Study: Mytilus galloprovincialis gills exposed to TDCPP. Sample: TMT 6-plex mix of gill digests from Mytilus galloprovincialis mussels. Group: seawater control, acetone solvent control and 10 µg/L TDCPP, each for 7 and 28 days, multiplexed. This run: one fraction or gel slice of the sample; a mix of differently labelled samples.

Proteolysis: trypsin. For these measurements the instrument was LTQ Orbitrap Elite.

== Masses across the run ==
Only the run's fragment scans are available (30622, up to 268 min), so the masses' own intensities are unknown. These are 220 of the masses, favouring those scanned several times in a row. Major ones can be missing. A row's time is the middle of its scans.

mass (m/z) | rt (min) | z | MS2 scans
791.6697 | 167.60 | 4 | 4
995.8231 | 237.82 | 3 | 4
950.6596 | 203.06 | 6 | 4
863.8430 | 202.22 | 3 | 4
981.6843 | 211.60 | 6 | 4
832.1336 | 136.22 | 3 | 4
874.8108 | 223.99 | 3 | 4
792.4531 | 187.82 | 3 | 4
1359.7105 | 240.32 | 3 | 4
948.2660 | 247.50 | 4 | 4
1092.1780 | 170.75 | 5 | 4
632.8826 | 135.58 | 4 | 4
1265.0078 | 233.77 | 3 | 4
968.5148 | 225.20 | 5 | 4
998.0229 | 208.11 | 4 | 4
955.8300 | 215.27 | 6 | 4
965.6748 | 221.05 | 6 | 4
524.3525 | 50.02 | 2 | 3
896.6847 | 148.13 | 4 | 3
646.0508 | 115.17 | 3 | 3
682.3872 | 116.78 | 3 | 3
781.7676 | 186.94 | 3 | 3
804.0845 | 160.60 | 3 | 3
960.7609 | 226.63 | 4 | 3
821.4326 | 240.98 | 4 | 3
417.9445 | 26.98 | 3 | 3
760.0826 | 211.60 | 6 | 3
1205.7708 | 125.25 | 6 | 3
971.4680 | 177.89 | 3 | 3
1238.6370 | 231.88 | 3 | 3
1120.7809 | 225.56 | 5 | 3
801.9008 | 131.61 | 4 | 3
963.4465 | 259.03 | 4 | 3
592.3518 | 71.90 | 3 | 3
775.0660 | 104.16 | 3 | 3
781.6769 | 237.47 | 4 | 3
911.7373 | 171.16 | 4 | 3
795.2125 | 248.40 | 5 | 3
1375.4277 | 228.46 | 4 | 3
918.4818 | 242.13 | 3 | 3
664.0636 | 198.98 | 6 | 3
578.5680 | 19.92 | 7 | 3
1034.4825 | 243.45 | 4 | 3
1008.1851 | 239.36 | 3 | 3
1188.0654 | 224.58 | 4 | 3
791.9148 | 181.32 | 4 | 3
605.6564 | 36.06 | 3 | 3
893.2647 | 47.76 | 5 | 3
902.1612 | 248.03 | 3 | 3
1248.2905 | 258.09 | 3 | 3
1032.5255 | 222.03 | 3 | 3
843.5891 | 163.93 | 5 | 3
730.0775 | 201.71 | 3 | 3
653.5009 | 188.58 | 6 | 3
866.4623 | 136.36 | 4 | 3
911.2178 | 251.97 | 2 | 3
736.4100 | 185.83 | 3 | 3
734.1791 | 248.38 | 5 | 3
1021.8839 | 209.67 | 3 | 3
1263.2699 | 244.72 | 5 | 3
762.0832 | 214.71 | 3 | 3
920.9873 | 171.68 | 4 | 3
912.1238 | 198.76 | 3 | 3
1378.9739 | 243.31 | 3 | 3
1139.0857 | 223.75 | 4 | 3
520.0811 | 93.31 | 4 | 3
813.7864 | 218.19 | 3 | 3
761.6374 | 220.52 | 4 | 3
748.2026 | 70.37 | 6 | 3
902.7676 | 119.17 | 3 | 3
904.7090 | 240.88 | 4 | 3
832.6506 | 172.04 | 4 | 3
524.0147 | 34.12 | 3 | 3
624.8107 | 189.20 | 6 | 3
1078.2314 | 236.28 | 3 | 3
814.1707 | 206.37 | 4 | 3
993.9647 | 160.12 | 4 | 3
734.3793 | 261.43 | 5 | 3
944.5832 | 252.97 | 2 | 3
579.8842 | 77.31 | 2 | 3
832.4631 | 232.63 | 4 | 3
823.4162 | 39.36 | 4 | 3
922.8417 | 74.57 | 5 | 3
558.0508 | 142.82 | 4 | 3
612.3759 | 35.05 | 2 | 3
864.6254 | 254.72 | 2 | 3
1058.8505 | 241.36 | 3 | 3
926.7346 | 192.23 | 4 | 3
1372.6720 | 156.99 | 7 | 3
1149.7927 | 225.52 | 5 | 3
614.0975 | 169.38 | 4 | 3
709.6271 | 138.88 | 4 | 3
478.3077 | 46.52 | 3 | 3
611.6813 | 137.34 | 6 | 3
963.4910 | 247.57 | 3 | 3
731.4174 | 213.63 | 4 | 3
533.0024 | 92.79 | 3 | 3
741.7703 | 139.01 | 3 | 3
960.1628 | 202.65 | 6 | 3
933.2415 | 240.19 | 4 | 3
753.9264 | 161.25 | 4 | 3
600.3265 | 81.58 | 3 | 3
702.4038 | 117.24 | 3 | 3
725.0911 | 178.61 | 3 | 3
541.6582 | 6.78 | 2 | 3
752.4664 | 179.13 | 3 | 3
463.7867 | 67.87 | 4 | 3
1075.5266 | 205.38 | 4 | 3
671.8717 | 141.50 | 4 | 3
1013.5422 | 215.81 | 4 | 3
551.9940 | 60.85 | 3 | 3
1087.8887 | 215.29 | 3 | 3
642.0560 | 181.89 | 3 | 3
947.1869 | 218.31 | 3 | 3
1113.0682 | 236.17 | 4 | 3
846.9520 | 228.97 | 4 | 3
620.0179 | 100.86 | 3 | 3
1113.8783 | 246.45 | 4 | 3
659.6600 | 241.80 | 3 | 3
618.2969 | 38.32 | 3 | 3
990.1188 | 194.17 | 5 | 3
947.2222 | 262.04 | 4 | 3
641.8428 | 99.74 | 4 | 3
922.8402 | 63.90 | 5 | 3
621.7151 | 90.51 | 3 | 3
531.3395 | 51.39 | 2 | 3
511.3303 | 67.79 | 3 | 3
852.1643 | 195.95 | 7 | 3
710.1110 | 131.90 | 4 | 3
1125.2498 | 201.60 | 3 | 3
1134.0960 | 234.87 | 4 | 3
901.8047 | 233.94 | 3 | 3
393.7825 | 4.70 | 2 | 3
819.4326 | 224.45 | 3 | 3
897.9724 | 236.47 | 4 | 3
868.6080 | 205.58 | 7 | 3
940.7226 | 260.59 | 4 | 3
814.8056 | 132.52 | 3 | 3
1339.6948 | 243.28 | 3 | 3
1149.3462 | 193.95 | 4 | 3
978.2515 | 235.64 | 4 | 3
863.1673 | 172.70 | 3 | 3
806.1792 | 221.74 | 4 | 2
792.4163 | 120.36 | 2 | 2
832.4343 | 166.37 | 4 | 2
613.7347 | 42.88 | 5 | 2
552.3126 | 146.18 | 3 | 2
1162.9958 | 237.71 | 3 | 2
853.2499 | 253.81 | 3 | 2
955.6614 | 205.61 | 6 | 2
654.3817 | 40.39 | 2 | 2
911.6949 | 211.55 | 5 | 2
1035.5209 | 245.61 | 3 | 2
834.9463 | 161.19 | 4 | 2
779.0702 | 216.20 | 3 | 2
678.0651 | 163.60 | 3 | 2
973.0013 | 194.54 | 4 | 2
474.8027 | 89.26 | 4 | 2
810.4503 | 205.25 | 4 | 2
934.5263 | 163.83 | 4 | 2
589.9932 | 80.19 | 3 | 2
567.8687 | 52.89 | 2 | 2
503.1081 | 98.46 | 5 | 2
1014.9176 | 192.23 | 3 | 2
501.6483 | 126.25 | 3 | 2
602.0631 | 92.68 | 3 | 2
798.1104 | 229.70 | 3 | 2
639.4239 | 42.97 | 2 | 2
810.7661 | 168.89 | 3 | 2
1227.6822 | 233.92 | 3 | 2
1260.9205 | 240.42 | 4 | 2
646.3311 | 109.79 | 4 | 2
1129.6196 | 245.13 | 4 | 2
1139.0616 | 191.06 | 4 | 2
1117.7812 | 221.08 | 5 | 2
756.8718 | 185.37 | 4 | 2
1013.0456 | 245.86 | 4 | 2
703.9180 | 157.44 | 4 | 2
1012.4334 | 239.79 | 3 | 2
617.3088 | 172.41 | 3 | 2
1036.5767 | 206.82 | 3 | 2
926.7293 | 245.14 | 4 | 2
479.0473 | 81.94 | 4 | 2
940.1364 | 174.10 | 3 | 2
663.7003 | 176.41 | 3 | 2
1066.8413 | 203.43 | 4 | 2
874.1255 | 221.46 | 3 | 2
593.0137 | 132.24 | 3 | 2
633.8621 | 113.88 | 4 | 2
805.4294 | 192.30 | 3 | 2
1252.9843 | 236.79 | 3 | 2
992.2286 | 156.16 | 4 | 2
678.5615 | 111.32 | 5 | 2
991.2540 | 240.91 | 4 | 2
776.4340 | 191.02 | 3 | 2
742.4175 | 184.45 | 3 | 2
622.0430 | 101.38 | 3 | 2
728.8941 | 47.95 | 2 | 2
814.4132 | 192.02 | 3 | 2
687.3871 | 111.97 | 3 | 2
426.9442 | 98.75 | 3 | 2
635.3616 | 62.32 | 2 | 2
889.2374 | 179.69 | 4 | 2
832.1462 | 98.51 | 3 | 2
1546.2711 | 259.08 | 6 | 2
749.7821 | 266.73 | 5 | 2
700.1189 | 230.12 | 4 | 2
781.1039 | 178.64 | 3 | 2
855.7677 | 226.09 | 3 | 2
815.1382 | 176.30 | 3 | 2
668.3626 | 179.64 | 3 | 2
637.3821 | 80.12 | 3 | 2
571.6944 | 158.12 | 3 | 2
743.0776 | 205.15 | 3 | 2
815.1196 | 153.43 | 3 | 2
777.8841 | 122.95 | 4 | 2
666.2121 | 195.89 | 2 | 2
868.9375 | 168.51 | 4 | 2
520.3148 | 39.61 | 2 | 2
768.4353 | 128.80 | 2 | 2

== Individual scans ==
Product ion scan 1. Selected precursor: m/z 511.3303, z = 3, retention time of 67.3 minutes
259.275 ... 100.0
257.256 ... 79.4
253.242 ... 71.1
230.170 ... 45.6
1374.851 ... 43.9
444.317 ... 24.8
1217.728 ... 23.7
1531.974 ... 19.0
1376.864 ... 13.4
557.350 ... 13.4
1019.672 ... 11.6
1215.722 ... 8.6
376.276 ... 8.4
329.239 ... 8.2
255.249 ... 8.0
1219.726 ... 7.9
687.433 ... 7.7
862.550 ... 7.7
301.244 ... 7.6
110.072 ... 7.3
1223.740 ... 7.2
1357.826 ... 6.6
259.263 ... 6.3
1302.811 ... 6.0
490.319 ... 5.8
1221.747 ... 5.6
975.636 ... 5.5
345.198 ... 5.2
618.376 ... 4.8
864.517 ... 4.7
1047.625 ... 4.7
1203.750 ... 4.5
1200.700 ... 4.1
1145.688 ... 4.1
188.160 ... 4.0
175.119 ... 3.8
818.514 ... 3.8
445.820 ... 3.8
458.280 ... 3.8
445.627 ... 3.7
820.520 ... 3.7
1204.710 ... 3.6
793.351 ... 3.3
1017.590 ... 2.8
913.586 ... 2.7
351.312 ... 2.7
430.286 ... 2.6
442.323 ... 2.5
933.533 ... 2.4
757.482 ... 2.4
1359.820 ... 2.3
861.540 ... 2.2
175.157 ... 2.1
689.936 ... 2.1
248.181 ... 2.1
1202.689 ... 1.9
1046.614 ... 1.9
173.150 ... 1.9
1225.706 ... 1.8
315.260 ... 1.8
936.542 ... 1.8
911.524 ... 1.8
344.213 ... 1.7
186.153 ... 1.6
Candidates, best first:
1. (tmt)-VLDK(tmt)QNK(tmt) 0.90
Peaks accounted for: {"intact tag": 230.170, "a1": 301.244, "b1": 329.239, "y1": 376.276, "b2": 442.323, "y2": 490.319, "b3": 557.350, "y3": 618.376, "y4": 975.636, "y6": 1203.750, "prec": 1531.974}

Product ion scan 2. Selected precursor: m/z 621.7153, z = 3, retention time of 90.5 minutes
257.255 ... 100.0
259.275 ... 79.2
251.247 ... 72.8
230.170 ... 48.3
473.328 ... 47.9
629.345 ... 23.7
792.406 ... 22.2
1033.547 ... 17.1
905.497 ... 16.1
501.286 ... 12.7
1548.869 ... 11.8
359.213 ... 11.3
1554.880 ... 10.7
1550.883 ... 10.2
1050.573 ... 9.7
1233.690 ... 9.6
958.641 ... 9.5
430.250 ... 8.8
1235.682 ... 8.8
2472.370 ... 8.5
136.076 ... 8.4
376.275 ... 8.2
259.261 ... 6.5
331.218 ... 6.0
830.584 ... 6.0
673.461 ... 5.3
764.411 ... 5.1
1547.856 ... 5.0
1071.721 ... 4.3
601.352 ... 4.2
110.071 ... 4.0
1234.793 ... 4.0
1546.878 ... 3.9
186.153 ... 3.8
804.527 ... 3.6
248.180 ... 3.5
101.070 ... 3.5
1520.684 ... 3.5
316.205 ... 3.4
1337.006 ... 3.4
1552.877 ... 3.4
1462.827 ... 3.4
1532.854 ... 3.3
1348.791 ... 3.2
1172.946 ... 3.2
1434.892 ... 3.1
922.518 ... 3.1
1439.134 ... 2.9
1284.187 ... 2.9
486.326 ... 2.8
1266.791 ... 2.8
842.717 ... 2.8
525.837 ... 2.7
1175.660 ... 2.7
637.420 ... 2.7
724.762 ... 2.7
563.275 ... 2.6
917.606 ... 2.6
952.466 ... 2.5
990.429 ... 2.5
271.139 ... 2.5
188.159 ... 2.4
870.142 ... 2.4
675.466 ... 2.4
Candidates, best first:
1. (tmt)-EAAQYLQK(tmt)PK(tmt) 0.99
Peaks accounted for: {"imm(Q)": 101.070, "imm(Y)": 136.076, "intact tag": 230.170, "internal AAQ": 271.139, "a1": 331.218, "b1": 359.213, "y1": 376.275, "b2": 430.250, "y2": 473.328, "b3": 501.286, "a4": 601.352, "b4": 629.345, "a5": 764.411, "b5": 792.406, "y3": 830.584, "b6": 905.497, "y4": 958.641, "b7": 1033.547, "y5": 1071.721, "y6": 1234.793}

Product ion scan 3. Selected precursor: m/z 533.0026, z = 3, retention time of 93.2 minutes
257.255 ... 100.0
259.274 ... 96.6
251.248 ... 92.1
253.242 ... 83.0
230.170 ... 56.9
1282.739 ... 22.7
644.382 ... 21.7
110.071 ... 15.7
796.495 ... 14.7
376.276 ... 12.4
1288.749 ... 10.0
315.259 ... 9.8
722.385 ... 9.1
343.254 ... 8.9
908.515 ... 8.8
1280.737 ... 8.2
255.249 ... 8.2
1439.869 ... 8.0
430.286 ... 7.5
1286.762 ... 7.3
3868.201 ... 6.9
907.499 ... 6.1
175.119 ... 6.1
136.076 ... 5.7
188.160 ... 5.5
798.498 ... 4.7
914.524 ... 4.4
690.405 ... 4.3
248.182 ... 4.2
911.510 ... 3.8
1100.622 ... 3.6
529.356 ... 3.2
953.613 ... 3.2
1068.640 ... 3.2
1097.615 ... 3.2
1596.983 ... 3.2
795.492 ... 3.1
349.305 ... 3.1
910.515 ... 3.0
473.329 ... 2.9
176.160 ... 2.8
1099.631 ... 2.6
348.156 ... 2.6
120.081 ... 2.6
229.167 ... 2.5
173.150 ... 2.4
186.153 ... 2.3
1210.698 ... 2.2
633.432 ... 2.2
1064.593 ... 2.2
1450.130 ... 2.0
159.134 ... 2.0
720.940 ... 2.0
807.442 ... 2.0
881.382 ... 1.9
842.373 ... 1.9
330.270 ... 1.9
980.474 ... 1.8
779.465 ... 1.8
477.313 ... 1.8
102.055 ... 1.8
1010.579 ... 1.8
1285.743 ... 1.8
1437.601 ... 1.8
Candidates, best first:
1. (tmt)-LSVDYGK(tmt)K(tmt) 0.90
Peaks accounted for: {"imm(Y)": 136.076, "intact tag": 230.170, "a1": 315.259, "b1": 343.254, "y1": 376.276, "b2": 430.286, "y4++": 477.313, "b3": 529.356, "b4": 644.382, "b5": 807.442, "y4": 953.613, "y5": 1068.640, "prec": 1596.983}

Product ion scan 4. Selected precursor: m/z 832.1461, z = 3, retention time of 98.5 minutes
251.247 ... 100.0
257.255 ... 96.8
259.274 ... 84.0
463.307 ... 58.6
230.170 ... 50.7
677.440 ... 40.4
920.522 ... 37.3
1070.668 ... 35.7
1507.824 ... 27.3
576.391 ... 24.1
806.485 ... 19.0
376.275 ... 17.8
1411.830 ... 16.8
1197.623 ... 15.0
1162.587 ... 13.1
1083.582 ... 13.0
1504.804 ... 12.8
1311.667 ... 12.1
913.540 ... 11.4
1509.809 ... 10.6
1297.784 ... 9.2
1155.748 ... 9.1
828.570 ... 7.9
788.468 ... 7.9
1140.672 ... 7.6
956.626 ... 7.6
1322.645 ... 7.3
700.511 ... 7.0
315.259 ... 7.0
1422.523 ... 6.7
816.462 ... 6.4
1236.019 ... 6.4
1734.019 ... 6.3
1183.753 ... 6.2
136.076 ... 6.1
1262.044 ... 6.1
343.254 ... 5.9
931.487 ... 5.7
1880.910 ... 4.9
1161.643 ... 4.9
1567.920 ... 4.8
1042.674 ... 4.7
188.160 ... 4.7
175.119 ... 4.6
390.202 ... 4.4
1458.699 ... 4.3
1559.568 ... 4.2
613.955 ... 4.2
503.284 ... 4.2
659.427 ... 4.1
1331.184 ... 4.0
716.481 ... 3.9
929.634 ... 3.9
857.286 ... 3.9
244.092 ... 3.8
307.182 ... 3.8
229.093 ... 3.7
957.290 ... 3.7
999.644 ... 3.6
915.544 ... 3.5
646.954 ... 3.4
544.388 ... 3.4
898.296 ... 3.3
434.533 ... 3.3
Candidates, best first:
1. (tmt)-LK(tmt)QQNINNYNETISK(tmt) 0.99
Peaks accounted for: {"imm(Y)": 136.076, "intact tag": 230.170, "a1": 315.259, "b1": 343.254, "y1": 376.275, "y2": 463.307, "y3": 576.391, "y4-H2O": 659.427, "y4": 677.440, "b2": 700.511, "y5-H2O": 788.468, "y5": 806.485, "b3": 828.570, "y6": 920.522, "b4": 956.626, "a5": 1042.674, "b5": 1070.668, "y7": 1083.582, "b6": 1183.753, "y8": 1197.623, "b7": 1297.784, "y9": 1311.667, "b8": 1411.830}

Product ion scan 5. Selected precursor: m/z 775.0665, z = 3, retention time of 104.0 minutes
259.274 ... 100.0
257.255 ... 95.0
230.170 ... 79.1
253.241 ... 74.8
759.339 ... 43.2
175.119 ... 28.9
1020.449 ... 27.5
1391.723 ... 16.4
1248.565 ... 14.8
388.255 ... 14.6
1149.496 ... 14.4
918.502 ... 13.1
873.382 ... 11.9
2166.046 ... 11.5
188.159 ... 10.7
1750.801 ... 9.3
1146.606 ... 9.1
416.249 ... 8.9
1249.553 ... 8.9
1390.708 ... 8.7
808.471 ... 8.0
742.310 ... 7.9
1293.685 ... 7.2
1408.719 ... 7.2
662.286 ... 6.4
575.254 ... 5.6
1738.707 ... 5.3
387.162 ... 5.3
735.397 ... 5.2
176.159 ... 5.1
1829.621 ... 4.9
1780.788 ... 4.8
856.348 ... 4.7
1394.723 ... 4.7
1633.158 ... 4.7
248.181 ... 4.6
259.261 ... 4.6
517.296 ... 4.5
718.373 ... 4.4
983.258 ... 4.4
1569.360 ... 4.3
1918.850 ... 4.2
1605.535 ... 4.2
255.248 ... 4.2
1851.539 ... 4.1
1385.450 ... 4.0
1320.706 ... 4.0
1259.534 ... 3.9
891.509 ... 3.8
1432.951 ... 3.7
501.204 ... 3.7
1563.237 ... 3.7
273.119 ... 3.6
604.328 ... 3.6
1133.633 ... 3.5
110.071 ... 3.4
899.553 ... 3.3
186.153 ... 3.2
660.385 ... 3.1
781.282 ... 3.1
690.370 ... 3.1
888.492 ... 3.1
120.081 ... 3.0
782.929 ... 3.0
Candidates, best first:
1. (tmt)-WTSNK(tmt)VEFNPSGNNDR 0.99
Peaks accounted for: {"imm(F)": 120.081, "y1": 175.119, "intact tag": 230.170, "y2-NH3": 273.119, "y3-NH3": 387.162, "a1": 388.255, "b1": 416.249, "y4-NH3": 501.204, "b2": 517.296, "y5": 575.254, "b3": 604.328, "internal TSNK(tmt)": 660.385, "y6": 662.286, "b4": 718.373, "y7-NH3": 742.310, "y7": 759.339, "b9++": 782.929, "y8-NH3": 856.348, "y8": 873.382, "y9": 1020.449, "y10": 1149.496, "y11": 1248.565}

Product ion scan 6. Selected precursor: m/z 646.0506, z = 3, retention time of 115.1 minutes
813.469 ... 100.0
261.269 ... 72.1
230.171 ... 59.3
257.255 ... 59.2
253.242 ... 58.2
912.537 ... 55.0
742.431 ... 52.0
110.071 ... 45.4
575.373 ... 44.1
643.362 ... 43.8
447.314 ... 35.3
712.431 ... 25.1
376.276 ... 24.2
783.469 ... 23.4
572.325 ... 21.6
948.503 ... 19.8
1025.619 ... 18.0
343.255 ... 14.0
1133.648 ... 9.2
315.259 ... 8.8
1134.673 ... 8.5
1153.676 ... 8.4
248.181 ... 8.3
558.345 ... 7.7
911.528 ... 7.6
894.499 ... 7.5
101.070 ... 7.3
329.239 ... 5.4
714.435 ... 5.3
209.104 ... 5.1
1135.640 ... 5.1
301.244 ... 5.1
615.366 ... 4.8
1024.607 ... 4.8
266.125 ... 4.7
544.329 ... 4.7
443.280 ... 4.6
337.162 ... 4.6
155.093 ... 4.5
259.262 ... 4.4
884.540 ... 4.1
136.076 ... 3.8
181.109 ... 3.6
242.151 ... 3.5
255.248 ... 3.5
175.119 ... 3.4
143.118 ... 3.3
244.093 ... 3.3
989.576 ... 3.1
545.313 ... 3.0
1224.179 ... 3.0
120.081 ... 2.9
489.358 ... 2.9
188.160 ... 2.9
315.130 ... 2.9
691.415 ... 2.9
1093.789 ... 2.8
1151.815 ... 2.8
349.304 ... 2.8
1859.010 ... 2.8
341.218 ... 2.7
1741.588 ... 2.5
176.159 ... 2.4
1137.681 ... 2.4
Candidates, best first:
1. (tmt)-VNEAVAVLQAHQAK(tmt) 0.99
Peaks accounted for: {"imm(Q)": 101.070, "imm(H)": 110.071, "internal AH-CO": 181.109, "internal AH": 209.104, "intact tag": 230.171, "internal LQ": 242.151, "internal NE": 244.093, "internal HQ": 266.125, "a1": 301.244, "internal NEA": 315.130, "b1": 329.239, "internal QAH": 337.162, "internal VLQ": 341.218, "y1": 376.276, "b2": 443.280, "y2": 447.314, "a3": 544.329, "y3-NH3": 558.345, "b3": 572.325, "y3": 575.373, "a4": 615.366, "b4": 643.362, "y4": 712.431, "a5": 714.435, "b5": 742.431, "y5": 783.469, "b6": 813.469, "a7": 884.540, "y6-NH3": 894.499, "y6": 911.528, "b7": 912.537, "y7": 1024.607, "b8": 1025.619, "b9": 1153.676}

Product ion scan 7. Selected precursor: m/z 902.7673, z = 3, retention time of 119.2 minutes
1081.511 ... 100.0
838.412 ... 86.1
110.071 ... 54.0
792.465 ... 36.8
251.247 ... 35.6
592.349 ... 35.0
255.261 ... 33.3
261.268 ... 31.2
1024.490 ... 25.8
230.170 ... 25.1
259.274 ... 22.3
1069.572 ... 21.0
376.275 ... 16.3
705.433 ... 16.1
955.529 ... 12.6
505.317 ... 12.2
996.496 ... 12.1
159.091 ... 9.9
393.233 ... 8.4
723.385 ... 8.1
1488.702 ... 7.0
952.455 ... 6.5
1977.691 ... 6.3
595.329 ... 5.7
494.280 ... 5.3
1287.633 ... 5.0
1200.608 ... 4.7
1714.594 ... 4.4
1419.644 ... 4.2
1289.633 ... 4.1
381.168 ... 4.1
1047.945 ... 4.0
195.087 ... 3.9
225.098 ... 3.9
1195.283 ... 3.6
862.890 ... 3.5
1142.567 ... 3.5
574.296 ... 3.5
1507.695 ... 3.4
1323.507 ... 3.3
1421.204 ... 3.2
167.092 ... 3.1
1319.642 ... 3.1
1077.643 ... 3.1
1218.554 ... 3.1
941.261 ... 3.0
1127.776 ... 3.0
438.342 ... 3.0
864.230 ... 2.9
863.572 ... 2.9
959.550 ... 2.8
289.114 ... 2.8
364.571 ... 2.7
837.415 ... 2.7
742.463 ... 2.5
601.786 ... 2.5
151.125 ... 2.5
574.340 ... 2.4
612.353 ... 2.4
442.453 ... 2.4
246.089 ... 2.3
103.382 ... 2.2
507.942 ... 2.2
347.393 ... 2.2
Candidates, best first:
1. (tmt)-YTTQDWGHSNSMNYSLSEK(tmt) 0.99
Peaks accounted for: {"imm(H)": 110.071, "imm(W)": 159.091, "internal GH-CO": 167.092, "internal GH": 195.087, "internal HS": 225.098, "intact tag": 230.170, "internal MN": 246.089, "internal SNS": 289.114, "y1": 376.275, "internal WGH": 381.168, "b1": 393.233, "b2": 494.280, "y2": 505.317, "y3-H2O": 574.340, "y3": 592.349, "b3": 595.329, "y4": 705.433, "b4": 723.385, "y5": 792.465, "b5": 838.412, "y6": 955.529, "a6": 996.496, "b6": 1024.490, "y7": 1069.572, "b7": 1081.511, "y8": 1200.608, "y9": 1287.633, "b10": 1419.644, "y11": 1488.702}

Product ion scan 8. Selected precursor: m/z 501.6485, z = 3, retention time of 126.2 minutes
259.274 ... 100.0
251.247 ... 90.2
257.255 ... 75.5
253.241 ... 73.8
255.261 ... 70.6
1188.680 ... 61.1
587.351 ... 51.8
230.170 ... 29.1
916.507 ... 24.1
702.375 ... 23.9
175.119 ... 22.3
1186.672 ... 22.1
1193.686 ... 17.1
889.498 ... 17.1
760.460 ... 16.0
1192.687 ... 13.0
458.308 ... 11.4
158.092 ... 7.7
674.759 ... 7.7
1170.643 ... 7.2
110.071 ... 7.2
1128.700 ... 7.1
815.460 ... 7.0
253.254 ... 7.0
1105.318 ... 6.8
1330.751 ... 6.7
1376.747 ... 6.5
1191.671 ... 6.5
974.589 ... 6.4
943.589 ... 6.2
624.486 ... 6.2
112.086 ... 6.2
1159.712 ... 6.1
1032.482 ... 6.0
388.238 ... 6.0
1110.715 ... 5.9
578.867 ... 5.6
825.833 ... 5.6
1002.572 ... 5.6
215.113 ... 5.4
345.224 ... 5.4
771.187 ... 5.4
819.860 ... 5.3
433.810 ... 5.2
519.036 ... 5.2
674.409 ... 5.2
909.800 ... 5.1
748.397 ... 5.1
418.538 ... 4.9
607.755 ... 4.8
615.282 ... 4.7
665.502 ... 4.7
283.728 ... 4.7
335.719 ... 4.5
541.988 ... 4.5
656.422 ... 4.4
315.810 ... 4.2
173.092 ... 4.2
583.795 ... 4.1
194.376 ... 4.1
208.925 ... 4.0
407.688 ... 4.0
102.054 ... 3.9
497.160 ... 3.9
Candidates, best first:
1. (tmt)-K(tmt)TLDELLGR 0.99
Peaks accounted for: {"imm(E)": 102.054, "imm(R-NH3)": 112.086, "y1-NH3": 158.092, "y1": 175.119, "y2-NH3": 215.113, "intact tag": 230.170, "y3": 345.224, "y4": 458.308, "y5": 587.351, "y6": 702.375, "y7": 815.460, "y8": 916.507}

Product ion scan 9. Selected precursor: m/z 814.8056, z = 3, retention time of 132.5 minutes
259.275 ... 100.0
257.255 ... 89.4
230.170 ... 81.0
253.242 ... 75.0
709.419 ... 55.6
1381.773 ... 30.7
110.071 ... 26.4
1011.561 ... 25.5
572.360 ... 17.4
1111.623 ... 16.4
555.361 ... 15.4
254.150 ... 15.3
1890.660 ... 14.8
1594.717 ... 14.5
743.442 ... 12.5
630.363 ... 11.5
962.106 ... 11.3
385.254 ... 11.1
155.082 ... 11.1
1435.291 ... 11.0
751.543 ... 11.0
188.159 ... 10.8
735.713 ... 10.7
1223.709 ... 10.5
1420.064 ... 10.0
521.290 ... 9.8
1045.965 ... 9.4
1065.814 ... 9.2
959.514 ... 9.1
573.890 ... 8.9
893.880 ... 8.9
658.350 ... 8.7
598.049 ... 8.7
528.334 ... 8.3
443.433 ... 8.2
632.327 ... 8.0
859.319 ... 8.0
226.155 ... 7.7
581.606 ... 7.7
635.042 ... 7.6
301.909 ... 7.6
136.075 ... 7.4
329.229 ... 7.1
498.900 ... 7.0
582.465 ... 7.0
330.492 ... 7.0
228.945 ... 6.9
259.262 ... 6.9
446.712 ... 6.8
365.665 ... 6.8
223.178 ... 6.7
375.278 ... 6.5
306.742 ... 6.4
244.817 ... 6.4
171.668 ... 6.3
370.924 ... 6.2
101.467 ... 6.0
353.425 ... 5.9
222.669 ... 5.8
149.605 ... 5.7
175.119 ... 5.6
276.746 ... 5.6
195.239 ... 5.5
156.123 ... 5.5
Candidates, best first:
1. (tmt)-IQTHPGVVGTIVVNNEGIPIR 0.90
Peaks accounted for: {"imm(H)": 110.071, "y1": 175.119, "intact tag": 230.170, "internal PGV": 254.150, "y3": 385.254, "y5": 555.361, "b3": 572.360, "b4": 709.419, "y9": 1011.561, "y11": 1223.709, "y13": 1381.773}

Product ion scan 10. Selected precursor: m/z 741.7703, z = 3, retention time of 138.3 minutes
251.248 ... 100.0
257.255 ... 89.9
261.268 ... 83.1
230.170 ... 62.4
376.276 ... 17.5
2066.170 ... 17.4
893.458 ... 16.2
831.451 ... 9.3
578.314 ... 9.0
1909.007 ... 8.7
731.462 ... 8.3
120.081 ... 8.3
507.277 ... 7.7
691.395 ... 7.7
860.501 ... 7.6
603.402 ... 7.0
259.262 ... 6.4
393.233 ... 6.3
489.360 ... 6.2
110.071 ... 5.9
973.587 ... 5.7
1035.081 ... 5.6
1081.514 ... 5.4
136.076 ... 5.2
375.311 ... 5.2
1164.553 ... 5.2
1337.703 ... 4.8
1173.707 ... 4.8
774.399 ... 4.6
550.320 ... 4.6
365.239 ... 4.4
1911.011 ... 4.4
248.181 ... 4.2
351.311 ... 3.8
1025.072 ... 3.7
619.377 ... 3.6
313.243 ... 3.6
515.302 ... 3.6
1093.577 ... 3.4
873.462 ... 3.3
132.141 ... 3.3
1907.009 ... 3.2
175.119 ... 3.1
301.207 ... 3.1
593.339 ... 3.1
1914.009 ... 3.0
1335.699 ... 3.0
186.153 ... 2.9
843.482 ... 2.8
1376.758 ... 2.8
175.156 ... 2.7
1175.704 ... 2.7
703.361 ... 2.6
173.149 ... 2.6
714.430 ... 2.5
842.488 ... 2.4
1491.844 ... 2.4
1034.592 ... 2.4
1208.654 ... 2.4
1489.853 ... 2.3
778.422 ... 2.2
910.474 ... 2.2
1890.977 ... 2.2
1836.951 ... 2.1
Candidates, best first:
1. (tmt)-YNALSDK(tmt)LEQNLK(tmt) 0.99
Peaks accounted for: {"imm(Y)": 136.076, "intact tag": 230.170, "a1": 365.239, "y1": 376.276, "b1": 393.233, "y2": 489.360, "b2": 507.277, "a3": 550.320, "b3": 578.314, "y3": 603.402, "b4": 691.395, "y4-NH3": 714.430, "y4": 731.462, "y5-H2O": 842.488, "y5-NH3": 843.482, "y5": 860.501, "b6": 893.458, "y6": 973.587}

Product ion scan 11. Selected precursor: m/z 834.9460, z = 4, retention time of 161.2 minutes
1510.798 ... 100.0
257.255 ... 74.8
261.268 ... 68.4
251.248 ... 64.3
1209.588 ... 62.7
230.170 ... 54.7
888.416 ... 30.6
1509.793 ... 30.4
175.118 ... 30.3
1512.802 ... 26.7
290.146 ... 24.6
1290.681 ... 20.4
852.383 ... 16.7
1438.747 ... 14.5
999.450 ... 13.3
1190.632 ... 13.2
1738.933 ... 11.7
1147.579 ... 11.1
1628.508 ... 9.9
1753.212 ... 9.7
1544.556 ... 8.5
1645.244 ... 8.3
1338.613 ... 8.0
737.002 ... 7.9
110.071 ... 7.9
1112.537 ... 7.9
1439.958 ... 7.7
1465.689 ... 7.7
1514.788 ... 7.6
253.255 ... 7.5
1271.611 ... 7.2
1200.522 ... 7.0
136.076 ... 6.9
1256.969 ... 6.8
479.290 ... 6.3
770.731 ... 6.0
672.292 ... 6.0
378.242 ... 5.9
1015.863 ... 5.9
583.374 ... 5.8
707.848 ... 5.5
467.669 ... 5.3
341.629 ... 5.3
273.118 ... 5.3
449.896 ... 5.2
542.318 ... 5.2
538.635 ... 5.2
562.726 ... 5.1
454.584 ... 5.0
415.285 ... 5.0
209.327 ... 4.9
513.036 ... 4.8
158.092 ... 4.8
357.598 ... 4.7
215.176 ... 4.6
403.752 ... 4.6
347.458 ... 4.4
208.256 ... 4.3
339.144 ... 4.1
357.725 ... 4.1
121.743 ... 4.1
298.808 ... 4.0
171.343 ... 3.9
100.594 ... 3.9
Candidates, best first:
1. (tmt)-WGNWDGK(tmt)PLK(tmt)EEPLFYQGVDDR 0.90
Peaks accounted for: {"imm(Y)": 136.076, "y1-NH3": 158.092, "y1": 175.118, "intact tag": 230.170, "y2-NH3": 273.118, "y2": 290.146, "y6-NH3": 672.292, "y7": 852.383, "b5": 888.416, "y8": 999.450, "y9": 1112.537, "y10": 1209.588}

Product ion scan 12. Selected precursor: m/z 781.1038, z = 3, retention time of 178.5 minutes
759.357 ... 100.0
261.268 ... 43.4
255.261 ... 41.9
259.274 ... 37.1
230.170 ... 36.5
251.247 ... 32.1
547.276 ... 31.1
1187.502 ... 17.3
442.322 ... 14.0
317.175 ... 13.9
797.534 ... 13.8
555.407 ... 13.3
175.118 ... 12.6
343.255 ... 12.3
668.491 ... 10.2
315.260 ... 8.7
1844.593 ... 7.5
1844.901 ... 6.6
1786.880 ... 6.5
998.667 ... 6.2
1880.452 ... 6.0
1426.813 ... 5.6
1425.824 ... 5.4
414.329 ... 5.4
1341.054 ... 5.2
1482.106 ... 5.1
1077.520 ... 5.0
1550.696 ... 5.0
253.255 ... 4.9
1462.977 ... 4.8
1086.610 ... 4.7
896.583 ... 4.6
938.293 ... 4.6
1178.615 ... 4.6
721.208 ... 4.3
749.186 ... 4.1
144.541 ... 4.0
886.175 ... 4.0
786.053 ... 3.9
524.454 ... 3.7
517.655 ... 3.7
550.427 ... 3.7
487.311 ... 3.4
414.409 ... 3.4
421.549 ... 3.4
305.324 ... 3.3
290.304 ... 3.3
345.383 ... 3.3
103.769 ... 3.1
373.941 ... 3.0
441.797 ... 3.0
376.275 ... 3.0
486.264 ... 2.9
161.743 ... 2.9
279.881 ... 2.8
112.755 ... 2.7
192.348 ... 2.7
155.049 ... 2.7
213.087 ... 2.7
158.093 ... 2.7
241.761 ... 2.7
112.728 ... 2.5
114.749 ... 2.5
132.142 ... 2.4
Candidates, best first:
1. (tmt)-LVILEK(tmt)PSEDPDWWR 0.99
Peaks accounted for: {"y1-NH3": 158.093, "y1": 175.118, "intact tag": 230.170, "a1": 315.260, "b1": 343.255, "a2": 414.329, "b2": 442.322, "y3": 547.276, "b3": 555.407, "b4": 668.491, "y5": 759.357, "b5": 797.534, "y9": 1187.502, "y12": 1786.880}

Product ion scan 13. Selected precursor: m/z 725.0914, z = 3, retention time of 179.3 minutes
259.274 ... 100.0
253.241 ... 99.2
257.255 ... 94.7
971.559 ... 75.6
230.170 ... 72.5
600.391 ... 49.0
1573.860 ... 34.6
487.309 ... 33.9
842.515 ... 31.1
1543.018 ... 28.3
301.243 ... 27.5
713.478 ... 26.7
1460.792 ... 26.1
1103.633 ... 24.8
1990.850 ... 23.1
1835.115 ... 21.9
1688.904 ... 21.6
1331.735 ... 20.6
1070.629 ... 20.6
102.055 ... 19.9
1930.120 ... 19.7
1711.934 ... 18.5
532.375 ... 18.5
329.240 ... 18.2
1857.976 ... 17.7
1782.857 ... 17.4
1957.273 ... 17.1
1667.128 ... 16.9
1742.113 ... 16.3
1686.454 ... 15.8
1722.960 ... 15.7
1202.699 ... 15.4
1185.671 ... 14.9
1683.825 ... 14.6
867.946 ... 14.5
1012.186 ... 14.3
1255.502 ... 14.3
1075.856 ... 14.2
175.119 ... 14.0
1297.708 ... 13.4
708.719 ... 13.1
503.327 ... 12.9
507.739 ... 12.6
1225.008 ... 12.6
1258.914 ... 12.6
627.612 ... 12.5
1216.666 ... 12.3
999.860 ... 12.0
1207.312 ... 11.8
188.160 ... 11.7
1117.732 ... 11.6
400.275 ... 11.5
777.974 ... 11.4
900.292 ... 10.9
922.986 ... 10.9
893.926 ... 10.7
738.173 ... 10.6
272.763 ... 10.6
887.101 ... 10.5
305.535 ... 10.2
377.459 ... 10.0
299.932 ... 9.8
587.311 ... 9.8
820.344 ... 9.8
Candidates, best first:
1. (tmt)-VASILEEVQSLQDK(tmt)R 0.99
Peaks accounted for: {"imm(E)": 102.055, "y1": 175.119, "intact tag": 230.170, "a1": 301.243, "b1": 329.240, "b2": 400.275, "b3": 487.309, "y2": 532.375, "b4": 600.391, "b5": 713.478, "b6": 842.515, "b7": 971.559, "b8": 1070.629, "y7": 1103.633, "y8-NH3": 1185.671, "y8": 1202.699, "y9": 1331.735, "y10": 1460.792, "y11": 1573.860}

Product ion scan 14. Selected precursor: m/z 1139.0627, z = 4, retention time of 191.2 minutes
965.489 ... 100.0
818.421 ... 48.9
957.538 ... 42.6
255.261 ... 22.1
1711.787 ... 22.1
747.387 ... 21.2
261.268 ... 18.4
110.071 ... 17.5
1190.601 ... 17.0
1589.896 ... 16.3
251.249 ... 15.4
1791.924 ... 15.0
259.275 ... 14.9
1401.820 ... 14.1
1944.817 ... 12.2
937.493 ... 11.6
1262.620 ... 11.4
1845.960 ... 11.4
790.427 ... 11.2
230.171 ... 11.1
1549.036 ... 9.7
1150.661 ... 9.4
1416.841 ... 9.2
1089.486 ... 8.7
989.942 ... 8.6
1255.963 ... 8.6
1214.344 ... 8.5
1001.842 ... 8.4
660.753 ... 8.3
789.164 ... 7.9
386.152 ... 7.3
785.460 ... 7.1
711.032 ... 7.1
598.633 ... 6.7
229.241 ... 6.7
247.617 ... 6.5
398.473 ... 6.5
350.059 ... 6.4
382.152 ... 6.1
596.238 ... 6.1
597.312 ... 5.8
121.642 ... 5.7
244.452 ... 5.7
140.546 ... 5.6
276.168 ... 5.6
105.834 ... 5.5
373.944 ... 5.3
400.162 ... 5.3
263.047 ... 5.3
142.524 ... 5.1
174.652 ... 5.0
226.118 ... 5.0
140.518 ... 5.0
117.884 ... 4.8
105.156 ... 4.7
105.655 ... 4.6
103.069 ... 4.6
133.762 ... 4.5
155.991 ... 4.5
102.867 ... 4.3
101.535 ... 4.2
Candidates, best first:
1. (tmt)-SSTGGQAFPQC(cam)VFDHWAVMPGDPFDSTSK(tmt)PGEVVTVTR 0.60
2. something unlisted 0.40
Peaks accounted for: {"imm(H)": 110.071, "internal PQ": 226.118, "intact tag": 230.171, "y2": 276.168, "internal PQC(cam)": 386.152, "internal FDH": 400.162, "b6": 747.387, "y7-H2O": 785.460, "a7": 790.427, "b7": 818.421, "a8": 937.493, "y9": 957.538, "b8": 965.489, "b10": 1190.601, "y11": 1401.820, "y13": 1589.896, "b14": 1711.787}

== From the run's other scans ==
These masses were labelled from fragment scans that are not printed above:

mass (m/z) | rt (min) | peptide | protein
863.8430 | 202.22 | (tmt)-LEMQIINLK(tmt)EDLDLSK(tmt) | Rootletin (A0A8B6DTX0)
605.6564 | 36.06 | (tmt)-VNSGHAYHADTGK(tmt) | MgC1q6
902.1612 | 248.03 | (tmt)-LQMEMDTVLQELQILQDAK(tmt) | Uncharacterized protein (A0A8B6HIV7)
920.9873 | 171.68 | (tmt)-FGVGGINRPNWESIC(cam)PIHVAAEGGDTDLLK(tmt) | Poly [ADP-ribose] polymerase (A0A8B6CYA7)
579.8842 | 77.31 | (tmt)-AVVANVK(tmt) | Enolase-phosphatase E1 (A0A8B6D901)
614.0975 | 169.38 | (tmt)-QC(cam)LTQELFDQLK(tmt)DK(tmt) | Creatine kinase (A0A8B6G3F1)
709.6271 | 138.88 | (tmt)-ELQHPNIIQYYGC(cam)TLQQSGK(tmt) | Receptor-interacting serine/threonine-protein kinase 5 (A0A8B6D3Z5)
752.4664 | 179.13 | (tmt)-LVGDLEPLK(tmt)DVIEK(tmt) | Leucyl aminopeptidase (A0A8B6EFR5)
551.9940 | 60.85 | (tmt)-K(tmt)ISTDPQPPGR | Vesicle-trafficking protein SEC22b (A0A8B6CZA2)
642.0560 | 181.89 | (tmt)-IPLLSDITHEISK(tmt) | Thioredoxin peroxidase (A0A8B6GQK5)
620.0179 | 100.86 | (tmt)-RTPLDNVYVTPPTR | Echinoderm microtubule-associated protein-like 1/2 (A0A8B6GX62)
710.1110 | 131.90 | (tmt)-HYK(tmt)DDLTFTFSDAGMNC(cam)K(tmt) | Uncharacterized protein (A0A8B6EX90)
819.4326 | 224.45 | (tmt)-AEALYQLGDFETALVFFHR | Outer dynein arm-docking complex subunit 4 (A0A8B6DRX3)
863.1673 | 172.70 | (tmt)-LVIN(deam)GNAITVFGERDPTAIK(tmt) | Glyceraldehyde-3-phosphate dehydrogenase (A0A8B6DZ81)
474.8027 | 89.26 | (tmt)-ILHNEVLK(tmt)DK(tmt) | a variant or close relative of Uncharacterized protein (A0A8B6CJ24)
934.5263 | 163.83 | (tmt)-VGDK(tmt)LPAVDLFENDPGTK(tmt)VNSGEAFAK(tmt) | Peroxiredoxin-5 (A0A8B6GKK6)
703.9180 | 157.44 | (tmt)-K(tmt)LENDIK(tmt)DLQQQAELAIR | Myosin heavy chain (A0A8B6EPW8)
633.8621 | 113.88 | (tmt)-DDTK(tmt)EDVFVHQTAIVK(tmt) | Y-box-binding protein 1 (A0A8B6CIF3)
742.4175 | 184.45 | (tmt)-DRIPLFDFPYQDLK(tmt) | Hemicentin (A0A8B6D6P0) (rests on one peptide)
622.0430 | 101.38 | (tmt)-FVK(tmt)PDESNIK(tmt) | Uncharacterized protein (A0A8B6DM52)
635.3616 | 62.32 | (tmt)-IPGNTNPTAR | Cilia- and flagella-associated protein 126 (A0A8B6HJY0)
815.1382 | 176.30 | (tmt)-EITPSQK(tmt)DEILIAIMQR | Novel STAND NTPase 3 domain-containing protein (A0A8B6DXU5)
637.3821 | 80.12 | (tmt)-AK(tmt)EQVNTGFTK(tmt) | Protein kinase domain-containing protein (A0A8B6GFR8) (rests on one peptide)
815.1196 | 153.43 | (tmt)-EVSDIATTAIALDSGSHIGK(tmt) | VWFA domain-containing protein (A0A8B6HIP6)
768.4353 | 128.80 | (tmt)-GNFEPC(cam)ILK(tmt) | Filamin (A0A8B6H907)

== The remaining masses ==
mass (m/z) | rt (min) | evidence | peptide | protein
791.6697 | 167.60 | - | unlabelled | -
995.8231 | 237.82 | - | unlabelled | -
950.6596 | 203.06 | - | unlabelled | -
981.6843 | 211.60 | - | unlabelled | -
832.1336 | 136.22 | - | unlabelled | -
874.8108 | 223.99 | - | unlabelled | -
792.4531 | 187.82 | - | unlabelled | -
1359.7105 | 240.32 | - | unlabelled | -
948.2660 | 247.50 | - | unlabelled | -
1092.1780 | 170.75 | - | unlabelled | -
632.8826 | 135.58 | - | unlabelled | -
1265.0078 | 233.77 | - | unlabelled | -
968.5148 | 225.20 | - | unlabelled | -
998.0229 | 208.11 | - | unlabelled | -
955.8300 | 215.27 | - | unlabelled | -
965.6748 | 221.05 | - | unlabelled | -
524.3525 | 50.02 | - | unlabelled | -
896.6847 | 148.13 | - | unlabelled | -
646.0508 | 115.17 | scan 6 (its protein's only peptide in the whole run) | (tmt)-VNEAVAVLQAHQAK(tmt) | Polyadenylate-binding protein (A0A8B6E1W6) (rests on one peptide)
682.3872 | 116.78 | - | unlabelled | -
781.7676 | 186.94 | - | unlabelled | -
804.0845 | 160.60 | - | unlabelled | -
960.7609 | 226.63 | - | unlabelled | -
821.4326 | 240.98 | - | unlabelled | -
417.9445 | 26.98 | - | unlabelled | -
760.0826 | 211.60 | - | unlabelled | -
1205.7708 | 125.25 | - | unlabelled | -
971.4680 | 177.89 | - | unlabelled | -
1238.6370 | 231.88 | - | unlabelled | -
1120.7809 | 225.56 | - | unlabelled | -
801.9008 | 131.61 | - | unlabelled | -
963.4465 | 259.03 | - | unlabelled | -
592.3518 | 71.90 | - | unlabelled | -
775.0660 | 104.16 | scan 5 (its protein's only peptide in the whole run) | (tmt)-WTSNK(tmt)VEFNPSGNNDR | Neuronal cell adhesion molecule (A0A8B6CBW5) (rests on one peptide)
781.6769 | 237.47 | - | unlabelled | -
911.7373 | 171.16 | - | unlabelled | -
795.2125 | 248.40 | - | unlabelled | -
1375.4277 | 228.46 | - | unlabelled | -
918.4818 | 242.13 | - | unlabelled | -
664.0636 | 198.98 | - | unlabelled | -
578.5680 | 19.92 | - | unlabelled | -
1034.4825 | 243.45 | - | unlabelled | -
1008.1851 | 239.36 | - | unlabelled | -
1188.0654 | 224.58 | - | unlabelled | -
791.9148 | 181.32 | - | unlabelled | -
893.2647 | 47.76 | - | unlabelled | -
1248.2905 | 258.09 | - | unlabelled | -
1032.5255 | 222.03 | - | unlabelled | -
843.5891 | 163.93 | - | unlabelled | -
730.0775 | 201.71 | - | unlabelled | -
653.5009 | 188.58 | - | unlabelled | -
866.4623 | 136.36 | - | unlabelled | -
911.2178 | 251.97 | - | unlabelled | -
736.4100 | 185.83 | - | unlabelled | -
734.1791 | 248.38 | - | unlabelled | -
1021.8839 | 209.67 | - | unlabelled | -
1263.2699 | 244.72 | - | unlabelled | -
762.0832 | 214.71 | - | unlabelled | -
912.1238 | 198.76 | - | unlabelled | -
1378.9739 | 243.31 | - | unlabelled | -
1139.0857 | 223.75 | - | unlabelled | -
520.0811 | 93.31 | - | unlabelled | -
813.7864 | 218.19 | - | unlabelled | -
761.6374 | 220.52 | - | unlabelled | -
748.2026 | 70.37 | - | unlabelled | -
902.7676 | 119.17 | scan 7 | (tmt)-YTTQDWGHSNSMNYSLSEK(tmt) | Tektin (A0A8B6HQ37)
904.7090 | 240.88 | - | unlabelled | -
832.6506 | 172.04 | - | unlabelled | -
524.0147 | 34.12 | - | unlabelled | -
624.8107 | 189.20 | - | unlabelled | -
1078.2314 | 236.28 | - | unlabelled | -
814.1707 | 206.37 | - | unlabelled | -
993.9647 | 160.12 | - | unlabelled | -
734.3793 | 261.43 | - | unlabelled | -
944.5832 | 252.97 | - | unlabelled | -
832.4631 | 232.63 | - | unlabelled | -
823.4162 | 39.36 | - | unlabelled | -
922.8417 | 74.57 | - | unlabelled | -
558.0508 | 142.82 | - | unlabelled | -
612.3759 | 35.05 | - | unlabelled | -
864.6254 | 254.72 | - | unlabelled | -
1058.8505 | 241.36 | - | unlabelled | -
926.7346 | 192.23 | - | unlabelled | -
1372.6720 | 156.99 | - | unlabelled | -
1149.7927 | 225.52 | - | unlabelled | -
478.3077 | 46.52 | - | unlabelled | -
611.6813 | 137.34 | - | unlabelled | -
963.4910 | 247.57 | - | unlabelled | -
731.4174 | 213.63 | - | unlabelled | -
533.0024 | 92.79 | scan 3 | (tmt)-LSVDYGK(tmt)K(tmt) | Tubulin alpha chain (A0A8B6G8A7)
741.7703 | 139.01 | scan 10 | (tmt)-YNALSDK(tmt)LEQNLK(tmt) | Rootletin (A0A8B6DTX0)
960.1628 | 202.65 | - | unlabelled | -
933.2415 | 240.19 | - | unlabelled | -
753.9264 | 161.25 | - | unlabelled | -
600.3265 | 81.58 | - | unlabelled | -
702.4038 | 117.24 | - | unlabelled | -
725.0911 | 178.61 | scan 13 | (tmt)-VASILEEVQSLQDK(tmt)R | Dolichyl-diphosphooligosaccharide--protein glycosyltransferase subunit 1 (A0A8B6DCU4)
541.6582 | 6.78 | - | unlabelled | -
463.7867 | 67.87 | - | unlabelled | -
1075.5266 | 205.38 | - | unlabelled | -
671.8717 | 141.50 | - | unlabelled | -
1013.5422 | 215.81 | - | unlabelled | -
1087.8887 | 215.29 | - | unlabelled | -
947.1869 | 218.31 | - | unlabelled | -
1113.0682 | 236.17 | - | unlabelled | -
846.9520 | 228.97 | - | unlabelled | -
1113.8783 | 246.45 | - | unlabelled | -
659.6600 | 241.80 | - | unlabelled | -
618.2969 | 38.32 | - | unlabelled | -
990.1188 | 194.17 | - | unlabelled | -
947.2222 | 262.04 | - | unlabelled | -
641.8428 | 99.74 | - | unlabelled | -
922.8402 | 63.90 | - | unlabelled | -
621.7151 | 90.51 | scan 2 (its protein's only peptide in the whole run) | (tmt)-EAAQYLQK(tmt)PK(tmt) | Kindlin 2 (A0A8B6HSW4) (rests on one peptide)
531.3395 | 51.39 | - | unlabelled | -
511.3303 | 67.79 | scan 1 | (tmt)-VLDK(tmt)QNK(tmt) | Calmodulin (A0A8B6H905)
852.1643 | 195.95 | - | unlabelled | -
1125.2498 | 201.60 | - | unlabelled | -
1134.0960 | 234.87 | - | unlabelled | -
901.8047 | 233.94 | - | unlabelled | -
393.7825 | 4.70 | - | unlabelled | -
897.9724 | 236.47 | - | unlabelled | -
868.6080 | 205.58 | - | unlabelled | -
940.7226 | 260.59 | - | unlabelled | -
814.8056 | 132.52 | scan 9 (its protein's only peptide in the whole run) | (tmt)-IQTHPGVVGTIVVNNEGIPIR | Roadblock/LAMTOR2 domain-containing protein (A0A3L5TS79) (rests on one peptide)
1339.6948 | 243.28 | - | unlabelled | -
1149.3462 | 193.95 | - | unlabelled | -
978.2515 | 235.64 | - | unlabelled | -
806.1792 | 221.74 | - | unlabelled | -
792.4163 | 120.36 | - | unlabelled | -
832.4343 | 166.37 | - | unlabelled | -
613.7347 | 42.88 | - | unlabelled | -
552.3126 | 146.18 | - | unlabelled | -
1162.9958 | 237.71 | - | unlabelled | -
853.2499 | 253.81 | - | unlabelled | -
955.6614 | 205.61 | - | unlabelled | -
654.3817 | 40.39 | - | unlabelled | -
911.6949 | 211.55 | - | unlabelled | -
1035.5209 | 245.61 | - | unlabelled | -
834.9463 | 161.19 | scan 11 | (tmt)-WGNWDGK(tmt)PLK(tmt)EEPLFYQGVDDR | OcDH
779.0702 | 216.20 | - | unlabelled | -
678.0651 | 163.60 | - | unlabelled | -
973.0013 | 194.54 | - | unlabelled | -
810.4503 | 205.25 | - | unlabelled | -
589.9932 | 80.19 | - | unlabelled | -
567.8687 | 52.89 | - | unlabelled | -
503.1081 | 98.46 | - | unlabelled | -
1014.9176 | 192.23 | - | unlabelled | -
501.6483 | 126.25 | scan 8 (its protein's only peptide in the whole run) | (tmt)-K(tmt)TLDELLGR | Lectin, mannose-binding 1 (A0A8B6CGY0) (rests on one peptide)
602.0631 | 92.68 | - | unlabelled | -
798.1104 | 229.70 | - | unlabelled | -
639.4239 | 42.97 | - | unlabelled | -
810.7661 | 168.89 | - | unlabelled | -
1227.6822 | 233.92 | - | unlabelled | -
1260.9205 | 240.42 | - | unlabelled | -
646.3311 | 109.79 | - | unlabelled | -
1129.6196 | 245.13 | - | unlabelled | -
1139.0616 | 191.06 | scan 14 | (tmt)-SSTGGQAFPQC(cam)VFDHWAVMPGDPFDSTSK(tmt)PGEVVTVTR (uncertain) | Elongation factor 2 (A0A8B6EYD8), if the peptide is right
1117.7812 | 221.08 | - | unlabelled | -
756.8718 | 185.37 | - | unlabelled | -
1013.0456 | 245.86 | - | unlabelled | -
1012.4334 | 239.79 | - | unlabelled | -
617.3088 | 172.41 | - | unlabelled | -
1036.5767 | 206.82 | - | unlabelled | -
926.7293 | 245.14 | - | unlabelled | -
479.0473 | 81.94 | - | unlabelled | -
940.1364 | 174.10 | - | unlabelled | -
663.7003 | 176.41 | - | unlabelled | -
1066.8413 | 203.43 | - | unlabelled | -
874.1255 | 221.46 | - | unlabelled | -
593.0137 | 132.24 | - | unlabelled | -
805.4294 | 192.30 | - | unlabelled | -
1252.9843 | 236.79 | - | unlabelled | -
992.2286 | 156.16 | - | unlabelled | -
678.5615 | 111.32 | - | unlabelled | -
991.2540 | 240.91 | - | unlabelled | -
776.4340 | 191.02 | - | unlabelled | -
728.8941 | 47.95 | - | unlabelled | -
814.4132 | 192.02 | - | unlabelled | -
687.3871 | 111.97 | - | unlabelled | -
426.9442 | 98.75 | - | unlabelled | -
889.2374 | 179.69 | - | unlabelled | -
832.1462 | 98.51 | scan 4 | (tmt)-LK(tmt)QQNINNYNETISK(tmt) | SH3 domain-containing protein (A0A8B6HA24)
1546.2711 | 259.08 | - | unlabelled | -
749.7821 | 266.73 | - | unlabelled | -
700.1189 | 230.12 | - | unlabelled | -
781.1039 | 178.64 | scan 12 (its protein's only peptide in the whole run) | (tmt)-LVILEK(tmt)PSEDPDWWR | NCK adaptor protein 2 (A0A8B6DK55) (rests on one peptide)
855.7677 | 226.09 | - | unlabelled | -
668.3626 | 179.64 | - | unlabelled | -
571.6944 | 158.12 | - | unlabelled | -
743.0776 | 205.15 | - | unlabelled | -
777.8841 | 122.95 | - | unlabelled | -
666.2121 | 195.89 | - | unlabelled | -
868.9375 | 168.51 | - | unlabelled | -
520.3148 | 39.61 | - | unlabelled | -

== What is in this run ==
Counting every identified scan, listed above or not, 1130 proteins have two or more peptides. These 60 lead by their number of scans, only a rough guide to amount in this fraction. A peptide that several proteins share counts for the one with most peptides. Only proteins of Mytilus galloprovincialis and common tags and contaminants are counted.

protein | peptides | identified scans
Actin (MGAL_10B092169A, A0A8B6GYR0) | 35 | 93
Tubulin alpha chain (MGAL_10B003789, A0A8B6G8A7) | 33 | 61
Tubulin beta chain (MGAL_10B065237, A0A8B6EYF6) | 25 | 60
Dynein heavy chain, axonemal (MGAL_10B063050, A0A8B6DPS1) | 29 | 34
Spectrin alpha (MGAL_10B045158, A0A8B6D810) | 27 | 33
Major vault protein (MGAL_10B062589, A0A8B6C847) | 26 | 33
Rootletin (MGAL_10B030738, A0A8B6DTX0) | 23 | 33
Calponin-homology (CH) domain-containing protein (MGAL_10B092334B, A0A8B6CDM1) | 27 | 32
Collagen, type VI, alpha (MGAL_10B022863, A0A8B6H779) | 29 | 31
Endoplasmic reticulum chaperone BIP (MGAL_10B043700, A0A8B6DZ82) | 15 | 28
Protein disulfide-isomerase (MGAL_10B011470, A0A8B6EJ02) | 19 | 26
Uncharacterized protein (MGAL_10B077567, A0A8B6HIV7) | 19 | 26
Isocitrate dehydrogenase [NADP] (I1VYX4) | 16 | 26
Creatine kinase (MGAL_10B039074, A0A8B6G3F1) | 16 | 26
Dynein heavy chain, axonemal (MGAL_10B085544, A0A8B6FT09) | 23 | 25
Uncharacterized protein (MGAL_10B067132, A0A8B6CJ24) | 20 | 25
Histone H2B (H2B, Q6WV89) | 11 | 23
Transglutaminase-like domain-containing protein (MGAL_10B086807, A0A8B6H439) | 15 | 22
EF-hand domain-containing protein (MGAL_10B074860, A0A8B6GHU1) | 18 | 21
Heat shock protein 90kDa beta (MGAL_10B072105, A0A8B6BR27) | 14 | 21
SCO-spondin (MGAL_10B040589, A0A8B6DPQ0) | 17 | 20
Filamin (MGAL_10B000650, A0A8B6DL76) | 16 | 20
Heat shock protein 90 (hsp90-2, C0Z203) | 16 | 20
Protein disulfide-isomerase (MGAL_10B041861, A0A8B6G1S8) | 15 | 20
Heat shock 70kDa protein 1/8 (MGAL_10B072421, A0A8B6E734) | 14 | 19
Adenosylhomocysteinase (MGAL_10B091492, A0A8B6DSL8) | 13 | 19
Myosin heavy chain (MGAL_10B062845, A0A8B6EPW8) | 15 | 18
Elongation factor 2 (MGAL_10B026869, A0A8B6EYD8) | 15 | 18
ATP synthase subunit alpha (MGAL_10B056553, A0A8B6CRC1) | 15 | 18
Tektin (MGAL_10B026084, A0A8B6GHQ1) | 12 | 18
Radixin (MGAL_10B004859, A0A8B6D4L6) | 12 | 18
Peptidyl-prolyl cis-trans isomerase (MGAL_10B026660, A0A8B6BIH5) | 11 | 18
Profilin (MGAL_10B041021, A0A8B6FT25) | 9 | 18
Poly [ADP-ribose] polymerase (MGAL_10B032600, A0A8B6CYA7) | 16 | 17
Clathrin heavy chain (MGAL_10B026917, A0A8B6GYC9) | 15 | 17
Alpha-1,4 glucan phosphorylase (MGAL_10B047227, A0A8B6CW94) | 15 | 17
Hemicentin (MGAL_10B039176, A0A8B6HCL2) | 14 | 17
ATP synthase subunit beta (MGAL_10B034457, A0A8B6H7T7) | 12 | 17
Glyceraldehyde-3-phosphate dehydrogenase (MGAL_10B004219, A0A8B6DZ81) | 10 | 17
Putative C1q domain containing protein MgC1q6 (MgC1q6, F0V443) | 5 | 17
EF-hand domain-containing family member C2 (MGAL_10B086786, A0A8B6FB46) | 16 | 16
Elongation factor 1-alpha (EF1-alpha, Q6BD10) | 13 | 16
Thymosin beta (MGAL_10B004180, A0A8B6DFA7) | 12 | 16
Actin-interacting protein 1 (MGAL_10B076930, A0A8B6HDB4) | 11 | 16
Peroxiredoxin 6, 1-Cys peroxiredoxin (MGAL_10B004040, A0A8B6FA66) | 10 | 16
Far upstream element-binding protein (MGAL_10B027877, A0A8B6FWW3) | 9 | 16
Nesprin-1 (MGAL_10B088968, A0A8B6F2T3) | 14 | 15
IF rod domain-containing protein (MGAL_10B045472, A0A8B6FYZ0) | 13 | 15
Heat shock 70kDa protein 4 (MGAL_10B001456, A0A8B6HQH7) | 12 | 15
Mitochondria-eating protein (MGAL_10B062351, A0A8B6E8G2) | 11 | 15
Plastin-3 (MGAL_10B016256, A0A8B6C763) | 12 | 14
Leucyl aminopeptidase (MGAL_10B063438, A0A8B6EFR5) | 11 | 14
E1 ubiquitin-activating enzyme (MGAL_10B049942, A0A8B6GA99) | 11 | 14
Outer dense fiber protein 3 (MGAL_10B080979, A0A8B6DJ12) | 11 | 14
Dynein heavy chain, axonemal (MGAL_10B002493, A0A8B6FN07) | 10 | 14
Histone H4 (Q6WV90) | 8 | 14
Aminopeptidase (MGAL_10B019629, A0A8B6D196) | 13 | 13
Cilia- and flagella-associated protein 52 (MGAL_10B001366, A0A8B6F1U6) | 11 | 13
Fibrillin 1 (MGAL_10B036187, A0A8B6GUZ8) | 10 | 13
phosphoenolpyruvate carboxykinase (GTP) (MGAL_10B018446, A0A8B6CG53) | 12 | 12